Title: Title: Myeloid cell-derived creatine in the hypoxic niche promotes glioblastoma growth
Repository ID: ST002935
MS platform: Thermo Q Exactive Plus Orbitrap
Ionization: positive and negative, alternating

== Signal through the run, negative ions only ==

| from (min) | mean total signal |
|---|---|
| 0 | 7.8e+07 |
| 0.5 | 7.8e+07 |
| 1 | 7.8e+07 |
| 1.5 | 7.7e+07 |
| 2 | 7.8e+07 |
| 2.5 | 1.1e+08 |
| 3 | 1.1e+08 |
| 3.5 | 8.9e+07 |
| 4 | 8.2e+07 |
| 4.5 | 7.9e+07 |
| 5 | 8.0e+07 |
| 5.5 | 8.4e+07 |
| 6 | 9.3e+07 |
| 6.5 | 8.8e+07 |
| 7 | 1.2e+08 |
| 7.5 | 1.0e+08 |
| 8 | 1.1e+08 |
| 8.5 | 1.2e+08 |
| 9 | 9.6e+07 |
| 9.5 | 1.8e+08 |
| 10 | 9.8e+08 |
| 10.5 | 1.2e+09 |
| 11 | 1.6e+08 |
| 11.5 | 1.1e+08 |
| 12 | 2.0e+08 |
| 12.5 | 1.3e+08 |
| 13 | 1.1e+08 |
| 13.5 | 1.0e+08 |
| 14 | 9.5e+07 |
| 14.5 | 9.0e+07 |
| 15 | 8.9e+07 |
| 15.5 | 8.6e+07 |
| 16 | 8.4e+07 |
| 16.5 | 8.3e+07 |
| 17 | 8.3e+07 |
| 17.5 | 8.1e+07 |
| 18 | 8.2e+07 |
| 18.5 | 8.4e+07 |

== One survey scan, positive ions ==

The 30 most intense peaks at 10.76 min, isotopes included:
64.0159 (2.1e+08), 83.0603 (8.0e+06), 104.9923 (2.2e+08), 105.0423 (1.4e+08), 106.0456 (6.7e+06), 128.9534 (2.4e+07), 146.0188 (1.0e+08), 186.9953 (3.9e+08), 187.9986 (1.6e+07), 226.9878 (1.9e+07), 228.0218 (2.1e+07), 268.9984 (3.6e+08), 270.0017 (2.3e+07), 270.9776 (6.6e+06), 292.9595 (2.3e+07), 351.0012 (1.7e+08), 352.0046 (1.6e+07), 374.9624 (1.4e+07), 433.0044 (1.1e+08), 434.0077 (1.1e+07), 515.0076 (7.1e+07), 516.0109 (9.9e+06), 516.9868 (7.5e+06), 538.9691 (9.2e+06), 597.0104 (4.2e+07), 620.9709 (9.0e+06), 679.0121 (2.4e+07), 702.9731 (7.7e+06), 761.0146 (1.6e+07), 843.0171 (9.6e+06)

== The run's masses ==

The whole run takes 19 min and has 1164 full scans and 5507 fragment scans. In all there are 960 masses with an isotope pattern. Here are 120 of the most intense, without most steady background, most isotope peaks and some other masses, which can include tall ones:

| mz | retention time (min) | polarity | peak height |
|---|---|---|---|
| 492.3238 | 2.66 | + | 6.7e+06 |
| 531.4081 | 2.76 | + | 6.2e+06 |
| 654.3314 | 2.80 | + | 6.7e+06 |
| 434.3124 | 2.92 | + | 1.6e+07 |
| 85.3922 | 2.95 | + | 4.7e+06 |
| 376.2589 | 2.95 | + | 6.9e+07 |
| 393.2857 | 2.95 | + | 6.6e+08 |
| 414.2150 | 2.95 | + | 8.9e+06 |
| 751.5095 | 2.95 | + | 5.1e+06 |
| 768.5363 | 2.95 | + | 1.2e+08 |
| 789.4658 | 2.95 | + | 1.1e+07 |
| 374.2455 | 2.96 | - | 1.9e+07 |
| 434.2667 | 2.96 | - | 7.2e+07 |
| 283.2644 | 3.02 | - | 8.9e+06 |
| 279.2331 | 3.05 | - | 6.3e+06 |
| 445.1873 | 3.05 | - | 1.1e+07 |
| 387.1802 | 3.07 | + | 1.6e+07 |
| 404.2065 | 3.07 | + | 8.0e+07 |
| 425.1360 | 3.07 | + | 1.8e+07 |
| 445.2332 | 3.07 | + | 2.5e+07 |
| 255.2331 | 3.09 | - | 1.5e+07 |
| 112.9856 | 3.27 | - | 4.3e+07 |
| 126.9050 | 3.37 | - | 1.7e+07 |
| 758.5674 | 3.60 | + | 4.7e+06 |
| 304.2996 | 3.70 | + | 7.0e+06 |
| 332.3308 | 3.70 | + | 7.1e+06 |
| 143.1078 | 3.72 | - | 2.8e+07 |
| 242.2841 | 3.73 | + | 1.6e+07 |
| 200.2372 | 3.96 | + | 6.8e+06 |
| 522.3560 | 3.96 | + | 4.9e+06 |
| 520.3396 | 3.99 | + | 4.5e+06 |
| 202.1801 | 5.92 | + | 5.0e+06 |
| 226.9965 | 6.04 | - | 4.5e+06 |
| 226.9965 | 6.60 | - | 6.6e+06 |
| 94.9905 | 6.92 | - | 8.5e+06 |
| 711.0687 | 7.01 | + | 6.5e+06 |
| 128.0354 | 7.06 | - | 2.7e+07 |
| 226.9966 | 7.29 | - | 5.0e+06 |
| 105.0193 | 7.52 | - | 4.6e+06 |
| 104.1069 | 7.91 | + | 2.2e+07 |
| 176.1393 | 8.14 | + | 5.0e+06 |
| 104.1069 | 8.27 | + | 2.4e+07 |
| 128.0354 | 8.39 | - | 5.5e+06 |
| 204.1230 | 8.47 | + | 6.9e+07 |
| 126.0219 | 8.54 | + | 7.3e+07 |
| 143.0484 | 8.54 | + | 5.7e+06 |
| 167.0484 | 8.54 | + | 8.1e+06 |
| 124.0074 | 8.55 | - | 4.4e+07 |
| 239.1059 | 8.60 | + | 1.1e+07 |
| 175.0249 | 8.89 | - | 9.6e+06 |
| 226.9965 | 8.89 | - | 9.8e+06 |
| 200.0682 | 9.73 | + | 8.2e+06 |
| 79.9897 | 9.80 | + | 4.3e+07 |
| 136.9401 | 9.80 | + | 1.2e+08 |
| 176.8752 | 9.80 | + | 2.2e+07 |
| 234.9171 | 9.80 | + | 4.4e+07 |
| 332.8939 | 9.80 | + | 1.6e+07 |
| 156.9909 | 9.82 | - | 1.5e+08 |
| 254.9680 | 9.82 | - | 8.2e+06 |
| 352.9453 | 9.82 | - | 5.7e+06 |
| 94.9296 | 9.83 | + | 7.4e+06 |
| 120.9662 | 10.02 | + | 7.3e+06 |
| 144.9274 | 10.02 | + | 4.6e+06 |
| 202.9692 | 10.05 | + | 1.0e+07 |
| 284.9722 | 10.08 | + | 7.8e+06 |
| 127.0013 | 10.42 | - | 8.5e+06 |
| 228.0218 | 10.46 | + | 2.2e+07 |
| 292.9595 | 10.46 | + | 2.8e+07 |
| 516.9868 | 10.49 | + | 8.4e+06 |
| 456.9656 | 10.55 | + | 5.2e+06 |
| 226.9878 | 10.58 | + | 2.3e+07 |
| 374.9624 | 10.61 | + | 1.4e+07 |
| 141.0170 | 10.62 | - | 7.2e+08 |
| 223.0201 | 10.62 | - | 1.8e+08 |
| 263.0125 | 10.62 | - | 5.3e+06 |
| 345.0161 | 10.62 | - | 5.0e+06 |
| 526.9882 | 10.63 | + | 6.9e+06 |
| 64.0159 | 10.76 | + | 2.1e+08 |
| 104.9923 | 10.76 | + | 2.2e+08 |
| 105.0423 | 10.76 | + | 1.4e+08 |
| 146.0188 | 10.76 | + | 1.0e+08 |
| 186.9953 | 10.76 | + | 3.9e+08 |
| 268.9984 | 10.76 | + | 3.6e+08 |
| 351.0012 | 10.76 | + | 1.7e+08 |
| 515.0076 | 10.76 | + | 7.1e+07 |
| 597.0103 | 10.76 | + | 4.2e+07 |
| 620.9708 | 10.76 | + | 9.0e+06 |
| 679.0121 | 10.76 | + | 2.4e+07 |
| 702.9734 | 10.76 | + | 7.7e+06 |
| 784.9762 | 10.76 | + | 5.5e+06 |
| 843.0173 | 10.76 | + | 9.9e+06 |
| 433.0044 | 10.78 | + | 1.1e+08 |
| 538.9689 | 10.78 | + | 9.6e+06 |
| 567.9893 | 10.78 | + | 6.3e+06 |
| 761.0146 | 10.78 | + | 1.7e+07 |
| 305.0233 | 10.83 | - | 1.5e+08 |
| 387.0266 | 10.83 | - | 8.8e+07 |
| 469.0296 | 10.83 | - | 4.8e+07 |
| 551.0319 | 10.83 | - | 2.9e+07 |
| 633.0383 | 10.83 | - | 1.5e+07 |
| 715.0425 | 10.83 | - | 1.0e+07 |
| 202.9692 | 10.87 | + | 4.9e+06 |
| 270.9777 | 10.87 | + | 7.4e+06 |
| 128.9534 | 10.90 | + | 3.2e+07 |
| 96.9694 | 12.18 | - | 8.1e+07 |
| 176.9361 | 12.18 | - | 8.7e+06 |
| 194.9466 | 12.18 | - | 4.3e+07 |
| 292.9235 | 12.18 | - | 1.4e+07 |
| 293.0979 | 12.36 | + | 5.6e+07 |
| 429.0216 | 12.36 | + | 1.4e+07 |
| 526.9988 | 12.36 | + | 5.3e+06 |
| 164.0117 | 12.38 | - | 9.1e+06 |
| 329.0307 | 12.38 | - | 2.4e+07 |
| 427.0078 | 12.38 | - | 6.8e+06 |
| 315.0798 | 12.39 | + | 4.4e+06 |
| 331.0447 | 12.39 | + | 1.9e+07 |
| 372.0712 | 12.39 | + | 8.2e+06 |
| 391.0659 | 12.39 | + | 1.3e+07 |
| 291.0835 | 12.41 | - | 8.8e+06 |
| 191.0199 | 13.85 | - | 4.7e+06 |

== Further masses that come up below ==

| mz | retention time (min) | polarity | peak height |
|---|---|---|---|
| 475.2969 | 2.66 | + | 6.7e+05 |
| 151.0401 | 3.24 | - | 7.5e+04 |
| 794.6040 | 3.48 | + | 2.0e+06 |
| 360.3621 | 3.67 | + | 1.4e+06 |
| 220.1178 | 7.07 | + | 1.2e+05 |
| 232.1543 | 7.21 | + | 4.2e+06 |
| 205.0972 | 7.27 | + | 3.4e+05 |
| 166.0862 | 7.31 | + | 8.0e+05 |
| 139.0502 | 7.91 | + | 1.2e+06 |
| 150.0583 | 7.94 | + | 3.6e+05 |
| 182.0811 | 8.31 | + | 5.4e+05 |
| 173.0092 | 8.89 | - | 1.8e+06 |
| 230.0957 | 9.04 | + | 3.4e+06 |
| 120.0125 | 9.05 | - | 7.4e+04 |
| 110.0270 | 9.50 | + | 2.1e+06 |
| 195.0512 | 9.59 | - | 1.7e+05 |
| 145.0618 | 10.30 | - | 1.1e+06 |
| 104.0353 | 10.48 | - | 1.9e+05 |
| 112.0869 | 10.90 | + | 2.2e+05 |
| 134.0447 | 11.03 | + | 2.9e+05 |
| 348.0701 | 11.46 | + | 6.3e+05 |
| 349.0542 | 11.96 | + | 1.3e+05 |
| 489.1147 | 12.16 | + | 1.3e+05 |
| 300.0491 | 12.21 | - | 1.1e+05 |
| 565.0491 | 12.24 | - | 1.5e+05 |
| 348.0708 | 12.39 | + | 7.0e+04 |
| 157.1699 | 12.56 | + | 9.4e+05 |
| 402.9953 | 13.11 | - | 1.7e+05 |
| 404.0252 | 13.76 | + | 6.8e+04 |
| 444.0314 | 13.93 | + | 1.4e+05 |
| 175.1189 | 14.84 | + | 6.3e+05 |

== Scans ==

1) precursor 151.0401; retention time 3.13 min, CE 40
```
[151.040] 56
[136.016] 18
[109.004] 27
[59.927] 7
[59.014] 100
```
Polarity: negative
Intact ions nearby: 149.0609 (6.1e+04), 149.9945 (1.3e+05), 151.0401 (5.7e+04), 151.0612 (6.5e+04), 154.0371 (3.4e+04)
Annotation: Tentatively Vanillin, COc1cc(C=O)ccc1O or a related isomer (C8H8O3, [M-H]-). The spectrum may be mixed.
Peak formulas, by exact mass: 151.040 C8H7O3- precursor; 136.016 C7H4O3-•; 59.014 C2H3O2-
Structure candidates for C8H8O3 [M-H]-, most likely first: Vanillin, COc1cc(C=O)ccc1O 0.34; 3,4-Methylenedioxyanisole, COc1ccc2c(c1)OCO2 0.11; 3-Methoxytropolone, COc1ccccc(O)c1=O 0.10; COc1c(C)c(O)cc2c1O2 0.07; Ortho-Vanillin, COc1cccc(C=O)c1O 0.06; none of these 0.32

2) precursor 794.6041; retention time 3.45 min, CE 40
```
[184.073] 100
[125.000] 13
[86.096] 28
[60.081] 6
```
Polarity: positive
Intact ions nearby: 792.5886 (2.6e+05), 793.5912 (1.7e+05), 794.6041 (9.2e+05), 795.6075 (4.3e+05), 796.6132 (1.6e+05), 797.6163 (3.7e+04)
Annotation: Level 3: PC O-38:5 | C46H84NO7P | [M+H]+.
Peak formulas, by exact mass: 184.073 C5H15NO4P+; 125.000 C2H6O4P+; 86.096 C5H12N+; 60.081 C3H10N+

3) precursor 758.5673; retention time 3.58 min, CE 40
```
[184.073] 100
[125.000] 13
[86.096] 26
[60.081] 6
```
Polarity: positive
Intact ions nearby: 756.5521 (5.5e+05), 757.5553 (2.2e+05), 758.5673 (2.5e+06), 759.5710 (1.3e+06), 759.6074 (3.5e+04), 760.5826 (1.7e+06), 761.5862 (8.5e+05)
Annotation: phosphatidylcholine; PC 34:2; C42H80NO8P; [M+H]+.
Peak formulas, by exact mass: 184.073 C5H15NO4P+; 125.000 C2H6O4P+; 86.096 C5H12N+; 60.081 C3H10N+

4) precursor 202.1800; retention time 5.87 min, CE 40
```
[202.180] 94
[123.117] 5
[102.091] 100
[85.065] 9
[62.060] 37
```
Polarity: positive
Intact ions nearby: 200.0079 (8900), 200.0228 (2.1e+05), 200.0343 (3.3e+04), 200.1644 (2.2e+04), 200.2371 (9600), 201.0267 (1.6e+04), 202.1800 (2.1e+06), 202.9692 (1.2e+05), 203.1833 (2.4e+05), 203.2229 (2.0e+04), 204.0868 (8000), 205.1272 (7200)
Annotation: Putatively 4-Hydroxy-1-(2-hydroxyethyl)-2,2,6,6-tetramethylpiperidine (C11H23NO2, [M+H]+): CC1(C)CC(O)CC(C)(C)N1CCO.
Peak formulas, by exact mass: 202.180 C11H24NO2+ precursor; 123.117 C9H15+; 102.091 C5H12NO+; 85.065 C5H9O+; 62.060 C2H8NO+

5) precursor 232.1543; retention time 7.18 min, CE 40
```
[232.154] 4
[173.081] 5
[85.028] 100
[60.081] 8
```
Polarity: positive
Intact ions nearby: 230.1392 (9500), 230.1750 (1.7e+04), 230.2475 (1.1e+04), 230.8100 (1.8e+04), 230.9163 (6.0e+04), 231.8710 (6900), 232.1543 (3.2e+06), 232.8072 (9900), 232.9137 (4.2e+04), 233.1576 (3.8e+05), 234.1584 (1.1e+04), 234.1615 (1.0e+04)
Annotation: C11H22NO4, seen as [M]+: CAR 4:0.
Peak formulas, by exact mass: 232.154 C11H22NO4+ precursor; 173.081 C8H13O4+; 85.028 C4H5O2+; 60.081 C3H10N+

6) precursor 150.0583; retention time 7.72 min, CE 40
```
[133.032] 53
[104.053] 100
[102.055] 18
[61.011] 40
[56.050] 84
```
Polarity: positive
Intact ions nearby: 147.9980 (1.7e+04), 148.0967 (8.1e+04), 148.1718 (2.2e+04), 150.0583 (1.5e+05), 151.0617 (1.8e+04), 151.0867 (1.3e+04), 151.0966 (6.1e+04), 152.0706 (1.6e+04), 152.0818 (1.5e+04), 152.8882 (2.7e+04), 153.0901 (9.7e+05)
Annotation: [M+H]+, C5H11NO2S, CSCCC(N)C(=O)O, Methionine [level 2].
Peak formulas, by exact mass: 133.032 C5H9O2S+; 104.053 C4H10NS+; 102.055 C4H8NO2+; 61.011 C2H5S+; 56.050 C3H6N+

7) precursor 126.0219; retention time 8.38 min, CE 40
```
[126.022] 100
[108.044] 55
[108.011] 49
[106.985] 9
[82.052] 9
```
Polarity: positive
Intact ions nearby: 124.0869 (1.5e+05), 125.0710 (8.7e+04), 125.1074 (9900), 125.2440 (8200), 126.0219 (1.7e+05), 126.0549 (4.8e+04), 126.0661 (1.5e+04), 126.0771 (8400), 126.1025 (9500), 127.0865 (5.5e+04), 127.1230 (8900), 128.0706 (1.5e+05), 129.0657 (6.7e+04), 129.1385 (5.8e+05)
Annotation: Taurine, NCCS(=O)(=O)O; C2H7NO3S, [M+H]+. No standard was run.

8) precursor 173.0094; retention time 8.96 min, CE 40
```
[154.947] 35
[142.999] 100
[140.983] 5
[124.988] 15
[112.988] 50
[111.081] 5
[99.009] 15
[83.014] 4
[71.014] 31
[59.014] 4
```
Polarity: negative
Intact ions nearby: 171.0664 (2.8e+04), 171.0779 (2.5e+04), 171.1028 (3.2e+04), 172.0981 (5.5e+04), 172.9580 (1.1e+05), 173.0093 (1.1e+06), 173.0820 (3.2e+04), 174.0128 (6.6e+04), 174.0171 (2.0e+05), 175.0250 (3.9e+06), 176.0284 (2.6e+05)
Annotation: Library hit: Dehydroascorbic acid; C6H6O6; [M-H]-; O=C1OC(C(O)CO)C(=O)C1=O.
Peak formulas, by exact mass: 142.999 C5H3O5-; 112.988 C4HO4- (*C1OC(=O)C(=O)C1=O); 99.009 C4H3O3-; 83.014 C4H3O2-; 71.014 C3H3O2-; 59.014 C2H3O2- acetate or sugar cross-ring ion

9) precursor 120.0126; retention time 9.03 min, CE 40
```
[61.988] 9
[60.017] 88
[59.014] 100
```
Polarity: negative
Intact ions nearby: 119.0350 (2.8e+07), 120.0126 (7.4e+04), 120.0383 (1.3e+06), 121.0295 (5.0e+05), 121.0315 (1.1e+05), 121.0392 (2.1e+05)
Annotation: Tentatively Cysteine, NC(CS)C(=O)O (C3H7NO2S, [M-H]-). The spectrum may be mixed.
Peak formulas, by exact mass: 59.014 C2H3O2-
Structure candidates for C3H7NO2S [M-H]-, most likely first: Cysteine, NC(CS)C(=O)O 0.52; 3-(sulfanylamino)propanoic acid, O=C(O)CCNS 0.20; 3-nitropropane-1-thiol, O=[N+]([O-])CCCS 0.09; none of these 0.19

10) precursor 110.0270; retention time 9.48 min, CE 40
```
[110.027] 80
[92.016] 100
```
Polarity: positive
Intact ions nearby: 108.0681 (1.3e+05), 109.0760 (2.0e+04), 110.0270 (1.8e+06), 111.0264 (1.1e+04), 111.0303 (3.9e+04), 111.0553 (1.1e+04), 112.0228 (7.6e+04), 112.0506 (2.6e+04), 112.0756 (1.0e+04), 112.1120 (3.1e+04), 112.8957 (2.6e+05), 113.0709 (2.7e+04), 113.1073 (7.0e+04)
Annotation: Tentatively Hypotaurine, NCCS(=O)O (C2H7NO2S, [M+H]+). A better scan would help confirm this.
Peak formulas, by exact mass: 110.027 C2H8NO2S+ precursor; 92.016 C2H6NOS+
Structure candidates for C2H7NO2S [M+H]+, most likely first: Hypotaurine, NCCS(=O)O 0.50; 2-amino-1-sulfanylethane-1,1-diol, NCC(O)(O)S 0.06; CC=S(N)(=O)O 0.04; none of these 0.40

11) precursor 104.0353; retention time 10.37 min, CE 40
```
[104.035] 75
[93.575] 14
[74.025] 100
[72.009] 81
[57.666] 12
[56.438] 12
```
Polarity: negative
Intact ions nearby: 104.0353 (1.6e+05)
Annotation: Tentatively SERINE, NC(CO)C(=O)O or a related isomer (C3H7NO3, [M-H]-). Likely class: Carboxylic acids and derivatives.
Peak formulas, by exact mass: 104.035 C3H6NO3- precursor; 74.025 C2H4NO2-; 72.009 C2H2NO2-
Structure candidates for C3H7NO3 [M-H]-, most likely first: SERINE, NC(CO)C(=O)O 0.44; none of these 0.56

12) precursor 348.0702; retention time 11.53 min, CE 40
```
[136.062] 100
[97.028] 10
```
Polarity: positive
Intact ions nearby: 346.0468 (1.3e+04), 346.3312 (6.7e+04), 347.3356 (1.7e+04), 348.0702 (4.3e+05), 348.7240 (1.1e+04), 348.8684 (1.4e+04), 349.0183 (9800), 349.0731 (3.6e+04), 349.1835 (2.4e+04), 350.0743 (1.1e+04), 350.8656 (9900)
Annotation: [M+H]+ of C10H14N5O7P; probably adenosine 5'-monophosphate, Nc1ncnc2c1ncn2C1OC(COP(=O)(O)O)C(O)C1O or a near isomer.
Peak formulas, by exact mass: 136.062 C5H6N5+; 97.028 C5H5O2+
Structure candidates for C10H14N5O7P [M+H]+, most likely first: adenosine 5'-monophosphate, Nc1ncnc2c1ncn2C1OC(COP(=O)(O)O)C(O)C1O 0.48; 2'-Adenylic acid, Nc1ncnc2c1ncn2C1OC(CO)C(O)C1OP(=O)(O)O 0.15; 3'-AMP, Nc1ncnc2c1ncn2C1OC(CO)C(OP(=O)(O)O)C1O 0.05; N=c1ncn(C2OC(COP(=O)(O)O)C(O)C2O)c2nc[nH]c12 0.04; 9-(5-O-phosphono-ribofuranosyl)-9H-purin-2-amine, Nc1ncc2ncn(C3OC(COP(=O)(O)O)C(O)C3O)c2n1 0.03; none of these 0.25

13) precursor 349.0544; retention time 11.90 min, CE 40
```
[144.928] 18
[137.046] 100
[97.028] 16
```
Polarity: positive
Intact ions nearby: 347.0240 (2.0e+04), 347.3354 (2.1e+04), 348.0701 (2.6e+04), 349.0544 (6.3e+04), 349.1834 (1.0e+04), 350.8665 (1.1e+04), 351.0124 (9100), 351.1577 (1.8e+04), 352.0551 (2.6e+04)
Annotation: Tentatively Inosine-5'-monophosphate, O=c1nc[nH]c2c1ncn2C1OC(COP(=O)(O)O)C(O)C1O (C10H13N4O8P, [M+H]+).
Peak formulas, by exact mass: 137.046 C5H5N4O+; 97.028 C5H5O2+
Structure candidates for C10H13N4O8P [M+H]+, most likely first: Inosine-5'-monophosphate, O=c1nc[nH]c2c1ncn2C1OC(COP(=O)(O)O)C(O)C1O 0.63; none of these 0.37

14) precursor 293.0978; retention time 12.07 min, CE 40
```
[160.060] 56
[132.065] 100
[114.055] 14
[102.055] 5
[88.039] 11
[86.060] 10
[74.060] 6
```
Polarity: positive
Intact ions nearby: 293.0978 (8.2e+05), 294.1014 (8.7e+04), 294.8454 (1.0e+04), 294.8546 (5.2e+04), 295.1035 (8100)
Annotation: [M+H]+, C10H16N2O8, C(C(=O)O)N(CCN(CC(=O)O)CC(=O)O)CC(=O)O, EDTA [level 2]. Compound class: Carboxylic acids and derivatives.
Peak formulas, by exact mass: 160.060 C6H10NO4+ (*CCN(CC(=O)O)CC(=O)O); 132.065 C5H10NO3+; 114.055 C5H8NO2+; 102.055 C4H8NO2+; 88.039 C3H6NO2+; 86.060 C4H8NO+; 74.060 C3H8NO+

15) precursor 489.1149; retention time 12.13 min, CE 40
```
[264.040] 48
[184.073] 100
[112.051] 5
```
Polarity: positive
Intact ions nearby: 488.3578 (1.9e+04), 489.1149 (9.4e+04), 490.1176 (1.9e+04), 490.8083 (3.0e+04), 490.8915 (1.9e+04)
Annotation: C14H26N4O11P2, seen as [M+H]+. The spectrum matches Citicoline, C(OP(=O)(O)OP(=O)([O-])OCC[N+](C)(C)C)C1OC(n2ccc(N)nc2=O)C(O)C1O (MSI level 2).
Peak formulas, by exact mass: 184.073 C5H15NO4P+ phosphocholine head group; 112.051 C4H6N3O+ (*n1ccc(N)nc1=O)

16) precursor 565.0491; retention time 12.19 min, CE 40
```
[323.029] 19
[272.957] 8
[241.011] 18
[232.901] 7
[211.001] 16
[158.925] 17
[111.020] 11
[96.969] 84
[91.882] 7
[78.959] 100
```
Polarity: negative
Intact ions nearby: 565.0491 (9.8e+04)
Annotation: Neutral formula C15H24N2O17P2 ([M-H]-); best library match Uridine diphosphate glucose, SMILES O=c1ccn(C2OC(COP(=O)(O)OP(=O)(O)OC3OC(CO)C(O)C(O)C3O)C(O)C2O)c(=O)[nH]1. Regioisomers cannot be ruled out by MS2.
Peak formulas, by exact mass: 272.957 C5H7O9P2-; 241.011 C6H10O8P-; 211.001 C5H8O7P-; 111.020 C4H3N2O2-; 96.969 H2O4P-; 78.959 O3P-

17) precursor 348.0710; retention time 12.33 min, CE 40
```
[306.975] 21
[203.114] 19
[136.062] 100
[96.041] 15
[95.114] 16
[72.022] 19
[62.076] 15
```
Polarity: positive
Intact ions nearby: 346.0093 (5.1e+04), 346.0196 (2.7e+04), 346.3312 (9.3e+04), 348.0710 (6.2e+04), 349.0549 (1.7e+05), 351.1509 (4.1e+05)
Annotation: [M+H]+ of C10H14N5O7P; probably 3'-AMP, Nc1ncnc2c1ncn2C1OC(CO)C(OP(=O)(O)O)C1O or a near isomer. A better scan would help confirm this.
Peak formulas, by exact mass: 203.114 C7H15N4O3+; 136.062 C5H6N5+
Structure candidates for C10H14N5O7P [M+H]+, most likely first: 3'-AMP, Nc1ncnc2c1ncn2C1OC(CO)C(OP(=O)(O)O)C1O 0.36; 2'-Adenylic acid, Nc1ncnc2c1ncn2C1OC(CO)C(O)C1OP(=O)(O)O 0.12; adenosine 5'-monophosphate, Nc1ncnc2c1ncn2C1OC(COP(=O)(O)O)C(O)C1O 0.04; none of these 0.48

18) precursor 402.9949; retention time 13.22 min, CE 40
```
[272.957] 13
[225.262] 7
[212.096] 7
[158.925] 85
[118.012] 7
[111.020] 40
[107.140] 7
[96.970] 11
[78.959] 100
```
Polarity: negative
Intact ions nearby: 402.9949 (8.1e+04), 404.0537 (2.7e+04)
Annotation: Likely Uridine 5'-diphosphate, O=c1ccn(C2OC(COP(=O)(O)OP(=O)(O)O)C(O)C2O)c(=O)[nH]1 (C9H14N2O12P2, [M-H]-). Likely class: Pyrimidine nucleotides.
Peak formulas, by exact mass: 272.957 C5H7O9P2-; 111.020 C4H3N2O2- (*n1ccc(=O)[nH]c1=O); 96.970 H2O4P- dihydrogen phosphate; 78.959 O3P- metaphosphate
Structure candidates for C9H14N2O12P2 [M-H]-, most likely first: Uridine 5'-diphosphate, O=c1ccn(C2OC(COP(=O)(O)OP(=O)(O)O)C(O)C2O)c(=O)[nH]1 0.89; none of these 0.11

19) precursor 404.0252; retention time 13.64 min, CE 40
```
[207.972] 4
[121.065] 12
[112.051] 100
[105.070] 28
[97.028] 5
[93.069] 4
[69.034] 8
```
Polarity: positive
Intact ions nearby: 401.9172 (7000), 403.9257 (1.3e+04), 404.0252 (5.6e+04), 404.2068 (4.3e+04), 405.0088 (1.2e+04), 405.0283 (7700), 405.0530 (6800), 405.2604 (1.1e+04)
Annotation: Likely Cytidine 5'-diphosphate, N=c1ccn(C2OC(COP(=O)(O)OP(=O)(O)O)C(O)C2O)c(O)n1 (C9H15N3O11P2, [M+H]+). Likely class: Pyrimidine nucleotides. The spectrum may be mixed.
Peak formulas, by exact mass: 121.065 C8H9O+; 112.051 C4H6N3O+ (*n1ccc(=N)nc1O); 105.070 C8H9+; 97.028 C5H5O2+; 93.069 C7H9+; 69.034 C4H5O+
Structure candidates for C9H15N3O11P2 [M+H]+, most likely first: Cytidine 5'-diphosphate, N=c1ccn(C2OC(COP(=O)(O)OP(=O)(O)O)C(O)C2O)c(O)n1 0.71; O=c1nccc(NC2OC(COP(=O)(O)OP(=O)(O)O)C(O)C2O)[nH]1 0.05; Nc1ccn(C2OC(C(O)P(=O)(O)O)C(O)(P(=O)(O)O)C2O)c(=O)n1 0.05; Nc1ccn(C2(P(=O)(O)O)OC(CO)C(O)C2(O)P(=O)(O)O)c(=O)n1 0.05; Nc1ccn(C2OC(CO)C(O)(P(=O)(O)O)C2(O)P(=O)(O)O)c(=O)n1 0.03; none of these 0.11

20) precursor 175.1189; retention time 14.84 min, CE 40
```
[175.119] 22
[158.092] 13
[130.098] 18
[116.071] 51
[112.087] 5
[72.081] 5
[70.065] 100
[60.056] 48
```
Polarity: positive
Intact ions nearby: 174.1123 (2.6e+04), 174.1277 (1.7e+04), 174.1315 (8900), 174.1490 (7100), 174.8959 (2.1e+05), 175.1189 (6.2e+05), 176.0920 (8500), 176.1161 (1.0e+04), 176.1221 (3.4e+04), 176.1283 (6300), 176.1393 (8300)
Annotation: C6H14N4O2, seen as [M+H]+. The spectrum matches Arginine, N=C(N)NCCCC(N)C(=O)O (MSI level 2). Belongs to Organic acids and derivatives / Carboxylic acids and derivatives.
Peak formulas, by exact mass: 175.119 C6H15N4O2+ precursor; 158.092 C6H12N3O2+; 130.098 C5H12N3O+; 116.071 C5H10NO2+ (*CCCC(N)C(=O)O); 112.087 C5H10N3+; 72.081 C4H10N+; 70.065 C4H8N+

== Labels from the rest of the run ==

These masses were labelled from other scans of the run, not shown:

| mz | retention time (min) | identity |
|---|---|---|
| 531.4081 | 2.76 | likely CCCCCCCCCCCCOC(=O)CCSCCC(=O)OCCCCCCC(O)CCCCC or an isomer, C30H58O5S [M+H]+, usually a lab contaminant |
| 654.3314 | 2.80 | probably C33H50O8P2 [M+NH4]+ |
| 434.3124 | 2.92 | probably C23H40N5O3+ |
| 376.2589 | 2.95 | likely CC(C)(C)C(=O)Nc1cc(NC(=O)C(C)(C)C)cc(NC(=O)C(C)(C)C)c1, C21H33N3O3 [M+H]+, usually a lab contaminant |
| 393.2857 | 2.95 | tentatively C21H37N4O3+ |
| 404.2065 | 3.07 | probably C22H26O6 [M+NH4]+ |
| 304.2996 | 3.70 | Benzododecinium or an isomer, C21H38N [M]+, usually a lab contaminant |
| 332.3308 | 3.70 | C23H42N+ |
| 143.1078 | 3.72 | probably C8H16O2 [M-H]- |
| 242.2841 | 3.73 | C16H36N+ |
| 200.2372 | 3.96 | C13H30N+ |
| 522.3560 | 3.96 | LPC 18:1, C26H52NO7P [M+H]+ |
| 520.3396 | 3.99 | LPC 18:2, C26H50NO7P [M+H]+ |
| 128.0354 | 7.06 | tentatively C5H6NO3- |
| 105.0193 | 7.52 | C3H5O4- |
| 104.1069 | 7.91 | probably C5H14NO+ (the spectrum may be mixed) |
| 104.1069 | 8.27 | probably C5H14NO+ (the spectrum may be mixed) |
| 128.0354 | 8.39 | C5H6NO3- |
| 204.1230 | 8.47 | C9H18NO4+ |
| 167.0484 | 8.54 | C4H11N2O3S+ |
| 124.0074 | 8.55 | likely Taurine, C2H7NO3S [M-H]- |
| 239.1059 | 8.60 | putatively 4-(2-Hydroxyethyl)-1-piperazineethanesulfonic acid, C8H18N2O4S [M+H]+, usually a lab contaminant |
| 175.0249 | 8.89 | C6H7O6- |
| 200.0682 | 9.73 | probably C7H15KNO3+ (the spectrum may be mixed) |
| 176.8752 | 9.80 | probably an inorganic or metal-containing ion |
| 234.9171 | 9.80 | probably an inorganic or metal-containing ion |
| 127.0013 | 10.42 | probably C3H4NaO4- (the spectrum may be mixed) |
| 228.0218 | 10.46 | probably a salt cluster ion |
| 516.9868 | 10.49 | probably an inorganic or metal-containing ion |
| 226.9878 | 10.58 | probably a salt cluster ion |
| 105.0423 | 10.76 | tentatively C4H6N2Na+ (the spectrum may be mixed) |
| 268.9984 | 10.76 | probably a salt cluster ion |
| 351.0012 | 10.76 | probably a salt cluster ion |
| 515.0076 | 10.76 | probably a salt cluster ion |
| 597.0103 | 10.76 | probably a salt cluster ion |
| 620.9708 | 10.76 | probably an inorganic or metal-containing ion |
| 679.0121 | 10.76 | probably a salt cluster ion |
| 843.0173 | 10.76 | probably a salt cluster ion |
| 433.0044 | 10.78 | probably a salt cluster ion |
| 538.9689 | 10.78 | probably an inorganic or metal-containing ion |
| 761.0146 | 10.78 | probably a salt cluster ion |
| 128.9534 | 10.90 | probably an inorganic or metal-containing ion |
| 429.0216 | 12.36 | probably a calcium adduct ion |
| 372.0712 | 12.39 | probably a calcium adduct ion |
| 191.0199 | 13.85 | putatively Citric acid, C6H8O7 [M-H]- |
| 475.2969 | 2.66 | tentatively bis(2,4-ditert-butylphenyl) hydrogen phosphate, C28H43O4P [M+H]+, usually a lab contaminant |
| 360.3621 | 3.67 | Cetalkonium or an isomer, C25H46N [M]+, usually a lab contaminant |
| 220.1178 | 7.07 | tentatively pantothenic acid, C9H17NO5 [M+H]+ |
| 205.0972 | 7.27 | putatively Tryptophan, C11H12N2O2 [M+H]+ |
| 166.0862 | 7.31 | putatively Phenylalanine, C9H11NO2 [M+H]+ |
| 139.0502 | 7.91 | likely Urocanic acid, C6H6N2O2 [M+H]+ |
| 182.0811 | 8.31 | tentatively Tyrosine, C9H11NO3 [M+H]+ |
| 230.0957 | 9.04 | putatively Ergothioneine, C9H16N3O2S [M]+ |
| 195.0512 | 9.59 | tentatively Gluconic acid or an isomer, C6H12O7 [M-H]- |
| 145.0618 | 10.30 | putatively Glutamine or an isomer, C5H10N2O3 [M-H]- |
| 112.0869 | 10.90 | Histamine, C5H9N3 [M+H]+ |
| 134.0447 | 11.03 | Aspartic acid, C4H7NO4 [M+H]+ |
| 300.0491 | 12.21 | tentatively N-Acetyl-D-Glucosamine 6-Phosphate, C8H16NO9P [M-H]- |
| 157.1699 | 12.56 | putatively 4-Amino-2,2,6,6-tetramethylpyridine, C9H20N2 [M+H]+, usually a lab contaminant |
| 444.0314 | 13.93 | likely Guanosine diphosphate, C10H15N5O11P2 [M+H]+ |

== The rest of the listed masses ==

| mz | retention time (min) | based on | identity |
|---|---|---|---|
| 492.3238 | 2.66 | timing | probably [M+NH4]+ of the molecule that gives 475.2969 (C28H43O4P), usually a lab contaminant |
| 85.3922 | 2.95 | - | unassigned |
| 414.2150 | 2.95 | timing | probably [M+K]+ of the molecule that gives 376.2589 (C21H33N3O3), usually a lab contaminant |
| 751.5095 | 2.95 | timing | probably [2M+H]+ of the molecule that gives 376.2589 (C21H33N3O3), usually a lab contaminant |
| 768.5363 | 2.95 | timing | probably [2M+NH4]+ of the molecule that gives 376.2589 (C21H33N3O3), usually a lab contaminant |
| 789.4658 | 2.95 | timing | probably [2M+K]+ of the molecule that gives 376.2589 (C21H33N3O3), usually a lab contaminant |
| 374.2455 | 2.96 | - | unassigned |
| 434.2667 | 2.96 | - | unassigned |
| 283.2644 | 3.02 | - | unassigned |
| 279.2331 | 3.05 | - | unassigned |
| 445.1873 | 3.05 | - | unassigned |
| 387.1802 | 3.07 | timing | probably [M+H]+ of the molecule that gives 404.2065 (C22H26O6) |
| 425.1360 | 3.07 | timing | probably [M+K]+ of the molecule that gives 404.2065 (C22H26O6) |
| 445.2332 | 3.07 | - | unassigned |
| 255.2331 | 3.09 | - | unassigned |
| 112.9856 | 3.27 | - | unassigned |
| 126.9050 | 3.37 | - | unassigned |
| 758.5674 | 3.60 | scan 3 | PC 34:2, C42H80NO8P [M+H]+ |
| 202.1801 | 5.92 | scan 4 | putatively 4-Hydroxy-1-(2-hydroxyethyl)-2,2,6,6-tetramethylpiperidine, C11H23NO2 [M+H]+, usually a lab contaminant |
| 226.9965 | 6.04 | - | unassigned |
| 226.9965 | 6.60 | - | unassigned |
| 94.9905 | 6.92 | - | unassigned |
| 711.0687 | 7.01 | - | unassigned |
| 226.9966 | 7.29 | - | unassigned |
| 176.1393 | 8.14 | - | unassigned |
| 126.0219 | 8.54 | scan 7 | likely Taurine, C2H7NO3S [M+H]+ |
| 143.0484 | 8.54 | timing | probably [M+NH4]+ of the molecule that gives 126.0219 (likely Taurine) |
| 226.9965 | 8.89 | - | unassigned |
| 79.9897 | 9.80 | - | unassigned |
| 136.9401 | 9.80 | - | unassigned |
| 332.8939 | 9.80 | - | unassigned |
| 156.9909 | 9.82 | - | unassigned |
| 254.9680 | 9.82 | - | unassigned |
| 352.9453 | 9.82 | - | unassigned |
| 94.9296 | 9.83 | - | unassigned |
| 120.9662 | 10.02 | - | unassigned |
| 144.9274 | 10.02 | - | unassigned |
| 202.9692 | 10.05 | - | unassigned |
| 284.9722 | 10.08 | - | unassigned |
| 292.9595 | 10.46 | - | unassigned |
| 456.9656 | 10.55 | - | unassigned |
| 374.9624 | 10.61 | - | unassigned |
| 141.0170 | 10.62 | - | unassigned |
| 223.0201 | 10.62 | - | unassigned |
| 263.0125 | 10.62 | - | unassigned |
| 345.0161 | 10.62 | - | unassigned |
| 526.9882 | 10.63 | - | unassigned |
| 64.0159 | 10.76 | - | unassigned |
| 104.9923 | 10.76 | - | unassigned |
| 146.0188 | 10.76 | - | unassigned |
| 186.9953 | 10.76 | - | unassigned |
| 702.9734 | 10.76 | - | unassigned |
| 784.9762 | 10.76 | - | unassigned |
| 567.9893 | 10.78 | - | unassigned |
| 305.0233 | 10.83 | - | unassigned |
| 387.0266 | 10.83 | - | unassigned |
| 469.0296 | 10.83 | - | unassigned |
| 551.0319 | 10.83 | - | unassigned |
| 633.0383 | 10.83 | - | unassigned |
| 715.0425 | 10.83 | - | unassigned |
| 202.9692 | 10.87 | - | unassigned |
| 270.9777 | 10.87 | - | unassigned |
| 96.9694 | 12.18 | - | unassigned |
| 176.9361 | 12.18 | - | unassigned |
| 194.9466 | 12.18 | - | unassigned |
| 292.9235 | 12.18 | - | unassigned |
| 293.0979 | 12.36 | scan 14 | putatively EDTA, C10H16N2O8 [M+H]+, usually a lab contaminant |
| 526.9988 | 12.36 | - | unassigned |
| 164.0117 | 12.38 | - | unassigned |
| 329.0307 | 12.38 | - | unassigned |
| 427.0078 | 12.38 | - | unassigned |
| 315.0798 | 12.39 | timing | probably [M+Na]+ of the molecule that gives 293.0979 (putatively EDTA), usually a lab contaminant |
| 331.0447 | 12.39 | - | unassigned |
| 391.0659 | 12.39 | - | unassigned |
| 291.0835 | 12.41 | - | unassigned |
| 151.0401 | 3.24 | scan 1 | tentatively Vanillin or an isomer, C8H8O3 [M-H]- (the spectrum may be mixed) |
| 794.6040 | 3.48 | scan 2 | PC O-38:5, C46H84NO7P [M+H]+ |
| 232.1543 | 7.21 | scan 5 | putatively CAR 4:0, C11H22NO4 [M]+ |
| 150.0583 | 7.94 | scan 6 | putatively Methionine, C5H11NO2S [M+H]+ |
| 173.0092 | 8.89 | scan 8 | putatively Dehydroascorbic acid, C6H6O6 [M-H]- |
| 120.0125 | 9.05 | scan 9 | tentatively Cysteine, C3H7NO2S [M-H]- (the spectrum may be mixed) |
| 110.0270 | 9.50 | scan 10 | tentatively Hypotaurine, C2H7NO2S [M+H]+ |
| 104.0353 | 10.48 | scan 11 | tentatively SERINE or an isomer, C3H7NO3 [M-H]- |
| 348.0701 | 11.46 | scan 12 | likely adenosine 5'-monophosphate or an isomer, C10H14N5O7P [M+H]+ |
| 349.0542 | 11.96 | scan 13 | tentatively Inosine-5'-monophosphate, C10H13N4O8P [M+H]+ |
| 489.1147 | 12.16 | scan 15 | putatively Citicoline, C14H26N4O11P2 [M+H]+ |
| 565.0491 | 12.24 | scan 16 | putatively Uridine diphosphate glucose or an isomer, C15H24N2O17P2 [M-H]- |
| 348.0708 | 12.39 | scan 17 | likely 3'-AMP or an isomer, C10H14N5O7P [M+H]+ |
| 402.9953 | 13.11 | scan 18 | likely Uridine 5'-diphosphate, C9H14N2O12P2 [M-H]- |
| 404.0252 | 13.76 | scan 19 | likely Cytidine 5'-diphosphate, C9H15N3O11P2 [M+H]+ (the spectrum may be mixed) |
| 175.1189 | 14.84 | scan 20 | putatively Arginine, C6H14N4O2 [M+H]+ |

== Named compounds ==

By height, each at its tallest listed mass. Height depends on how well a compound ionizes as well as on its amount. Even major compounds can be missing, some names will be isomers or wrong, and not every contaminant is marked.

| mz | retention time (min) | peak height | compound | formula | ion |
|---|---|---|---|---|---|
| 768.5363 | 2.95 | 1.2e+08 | likely CC(C)(C)C(=O)Nc1cc(NC(=O)C(C)(C)C)cc(NC(=O)C(C)(C)C)c1, usually a lab contaminant | C21H33N3O3 | probably [2M+NH4]+ |
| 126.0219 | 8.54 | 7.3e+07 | likely Taurine | C2H7NO3S | [M+H]+ |
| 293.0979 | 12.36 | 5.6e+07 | putatively EDTA, usually a lab contaminant | C10H16N2O8 | [M+H]+ |
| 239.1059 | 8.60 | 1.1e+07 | putatively 4-(2-Hydroxyethyl)-1-piperazineethanesulfonic acid, usually a lab contaminant | C8H18N2O4S | [M+H]+ |
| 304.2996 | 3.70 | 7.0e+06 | Benzododecinium or an isomer, usually a lab contaminant | C21H38N | [M]+ |
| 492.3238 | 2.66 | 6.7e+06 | tentatively bis(2,4-ditert-butylphenyl) hydrogen phosphate, usually a lab contaminant | C28H43O4P | probably [M+NH4]+ |
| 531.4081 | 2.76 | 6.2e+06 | likely CCCCCCCCCCCCOC(=O)CCSCCC(=O)OCCCCCCC(O)CCCCC or an isomer, usually a lab contaminant | C30H58O5S | [M+H]+ |
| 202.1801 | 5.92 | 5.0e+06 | putatively 4-Hydroxy-1-(2-hydroxyethyl)-2,2,6,6-tetramethylpiperidine, usually a lab contaminant | C11H23NO2 | [M+H]+ |
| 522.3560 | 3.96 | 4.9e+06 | LPC 18:1 | C26H52NO7P | [M+H]+ |
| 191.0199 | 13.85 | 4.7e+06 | putatively Citric acid | C6H8O7 | [M-H]- |
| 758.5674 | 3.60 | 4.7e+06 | PC 34:2 | C42H80NO8P | [M+H]+ |
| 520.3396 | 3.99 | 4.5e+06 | LPC 18:2 | C26H50NO7P | [M+H]+ |
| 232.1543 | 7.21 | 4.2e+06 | putatively CAR 4:0 | C11H22NO4 | [M]+ |
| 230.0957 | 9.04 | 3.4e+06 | putatively Ergothioneine | C9H16N3O2S | [M]+ |
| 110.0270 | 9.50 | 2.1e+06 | tentatively Hypotaurine | C2H7NO2S | [M+H]+ |
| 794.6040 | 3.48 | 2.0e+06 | PC O-38:5 | C46H84NO7P | [M+H]+ |
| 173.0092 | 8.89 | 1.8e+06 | putatively Dehydroascorbic acid | C6H6O6 | [M-H]- |
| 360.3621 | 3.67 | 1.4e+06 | Cetalkonium or an isomer, usually a lab contaminant | C25H46N | [M]+ |
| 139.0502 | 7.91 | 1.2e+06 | likely Urocanic acid | C6H6N2O2 | [M+H]+ |
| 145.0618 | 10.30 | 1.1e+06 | putatively Glutamine or an isomer | C5H10N2O3 | [M-H]- |
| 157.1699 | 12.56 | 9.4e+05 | putatively 4-Amino-2,2,6,6-tetramethylpyridine, usually a lab contaminant | C9H20N2 | [M+H]+ |
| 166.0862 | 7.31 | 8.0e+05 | putatively Phenylalanine | C9H11NO2 | [M+H]+ |
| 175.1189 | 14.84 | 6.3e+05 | putatively Arginine | C6H14N4O2 | [M+H]+ |
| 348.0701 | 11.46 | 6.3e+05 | likely adenosine 5'-monophosphate or an isomer | C10H14N5O7P | [M+H]+ |
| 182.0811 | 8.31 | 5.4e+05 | tentatively Tyrosine | C9H11NO3 | [M+H]+ |
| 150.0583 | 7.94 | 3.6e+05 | putatively Methionine | C5H11NO2S | [M+H]+ |
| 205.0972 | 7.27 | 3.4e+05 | putatively Tryptophan | C11H12N2O2 | [M+H]+ |
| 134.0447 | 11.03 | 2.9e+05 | Aspartic acid | C4H7NO4 | [M+H]+ |
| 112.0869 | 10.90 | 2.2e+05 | Histamine | C5H9N3 | [M+H]+ |
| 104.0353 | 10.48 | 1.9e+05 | tentatively SERINE or an isomer | C3H7NO3 | [M-H]- |
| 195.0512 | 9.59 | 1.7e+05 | tentatively Gluconic acid or an isomer | C6H12O7 | [M-H]- |
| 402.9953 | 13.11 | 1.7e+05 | likely Uridine 5'-diphosphate | C9H14N2O12P2 | [M-H]- |
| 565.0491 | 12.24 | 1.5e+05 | putatively Uridine diphosphate glucose or an isomer | C15H24N2O17P2 | [M-H]- |
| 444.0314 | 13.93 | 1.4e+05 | likely Guanosine diphosphate | C10H15N5O11P2 | [M+H]+ |
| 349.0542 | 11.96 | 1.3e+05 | tentatively Inosine-5'-monophosphate | C10H13N4O8P | [M+H]+ |
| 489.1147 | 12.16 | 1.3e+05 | putatively Citicoline | C14H26N4O11P2 | [M+H]+ |
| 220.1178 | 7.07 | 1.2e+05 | tentatively pantothenic acid | C9H17NO5 | [M+H]+ |
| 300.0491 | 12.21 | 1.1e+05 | tentatively N-Acetyl-D-Glucosamine 6-Phosphate | C8H16NO9P | [M-H]- |
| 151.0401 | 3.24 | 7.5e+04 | tentatively Vanillin or an isomer (the spectrum may be mixed) | C8H8O3 | [M-H]- |
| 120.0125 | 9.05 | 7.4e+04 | tentatively Cysteine (the spectrum may be mixed) | C3H7NO2S | [M-H]- |
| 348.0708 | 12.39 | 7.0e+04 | likely 3'-AMP or an isomer | C10H14N5O7P | [M+H]+ |
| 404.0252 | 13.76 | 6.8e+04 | likely Cytidine 5'-diphosphate (the spectrum may be mixed) | C9H15N3O11P2 | [M+H]+ |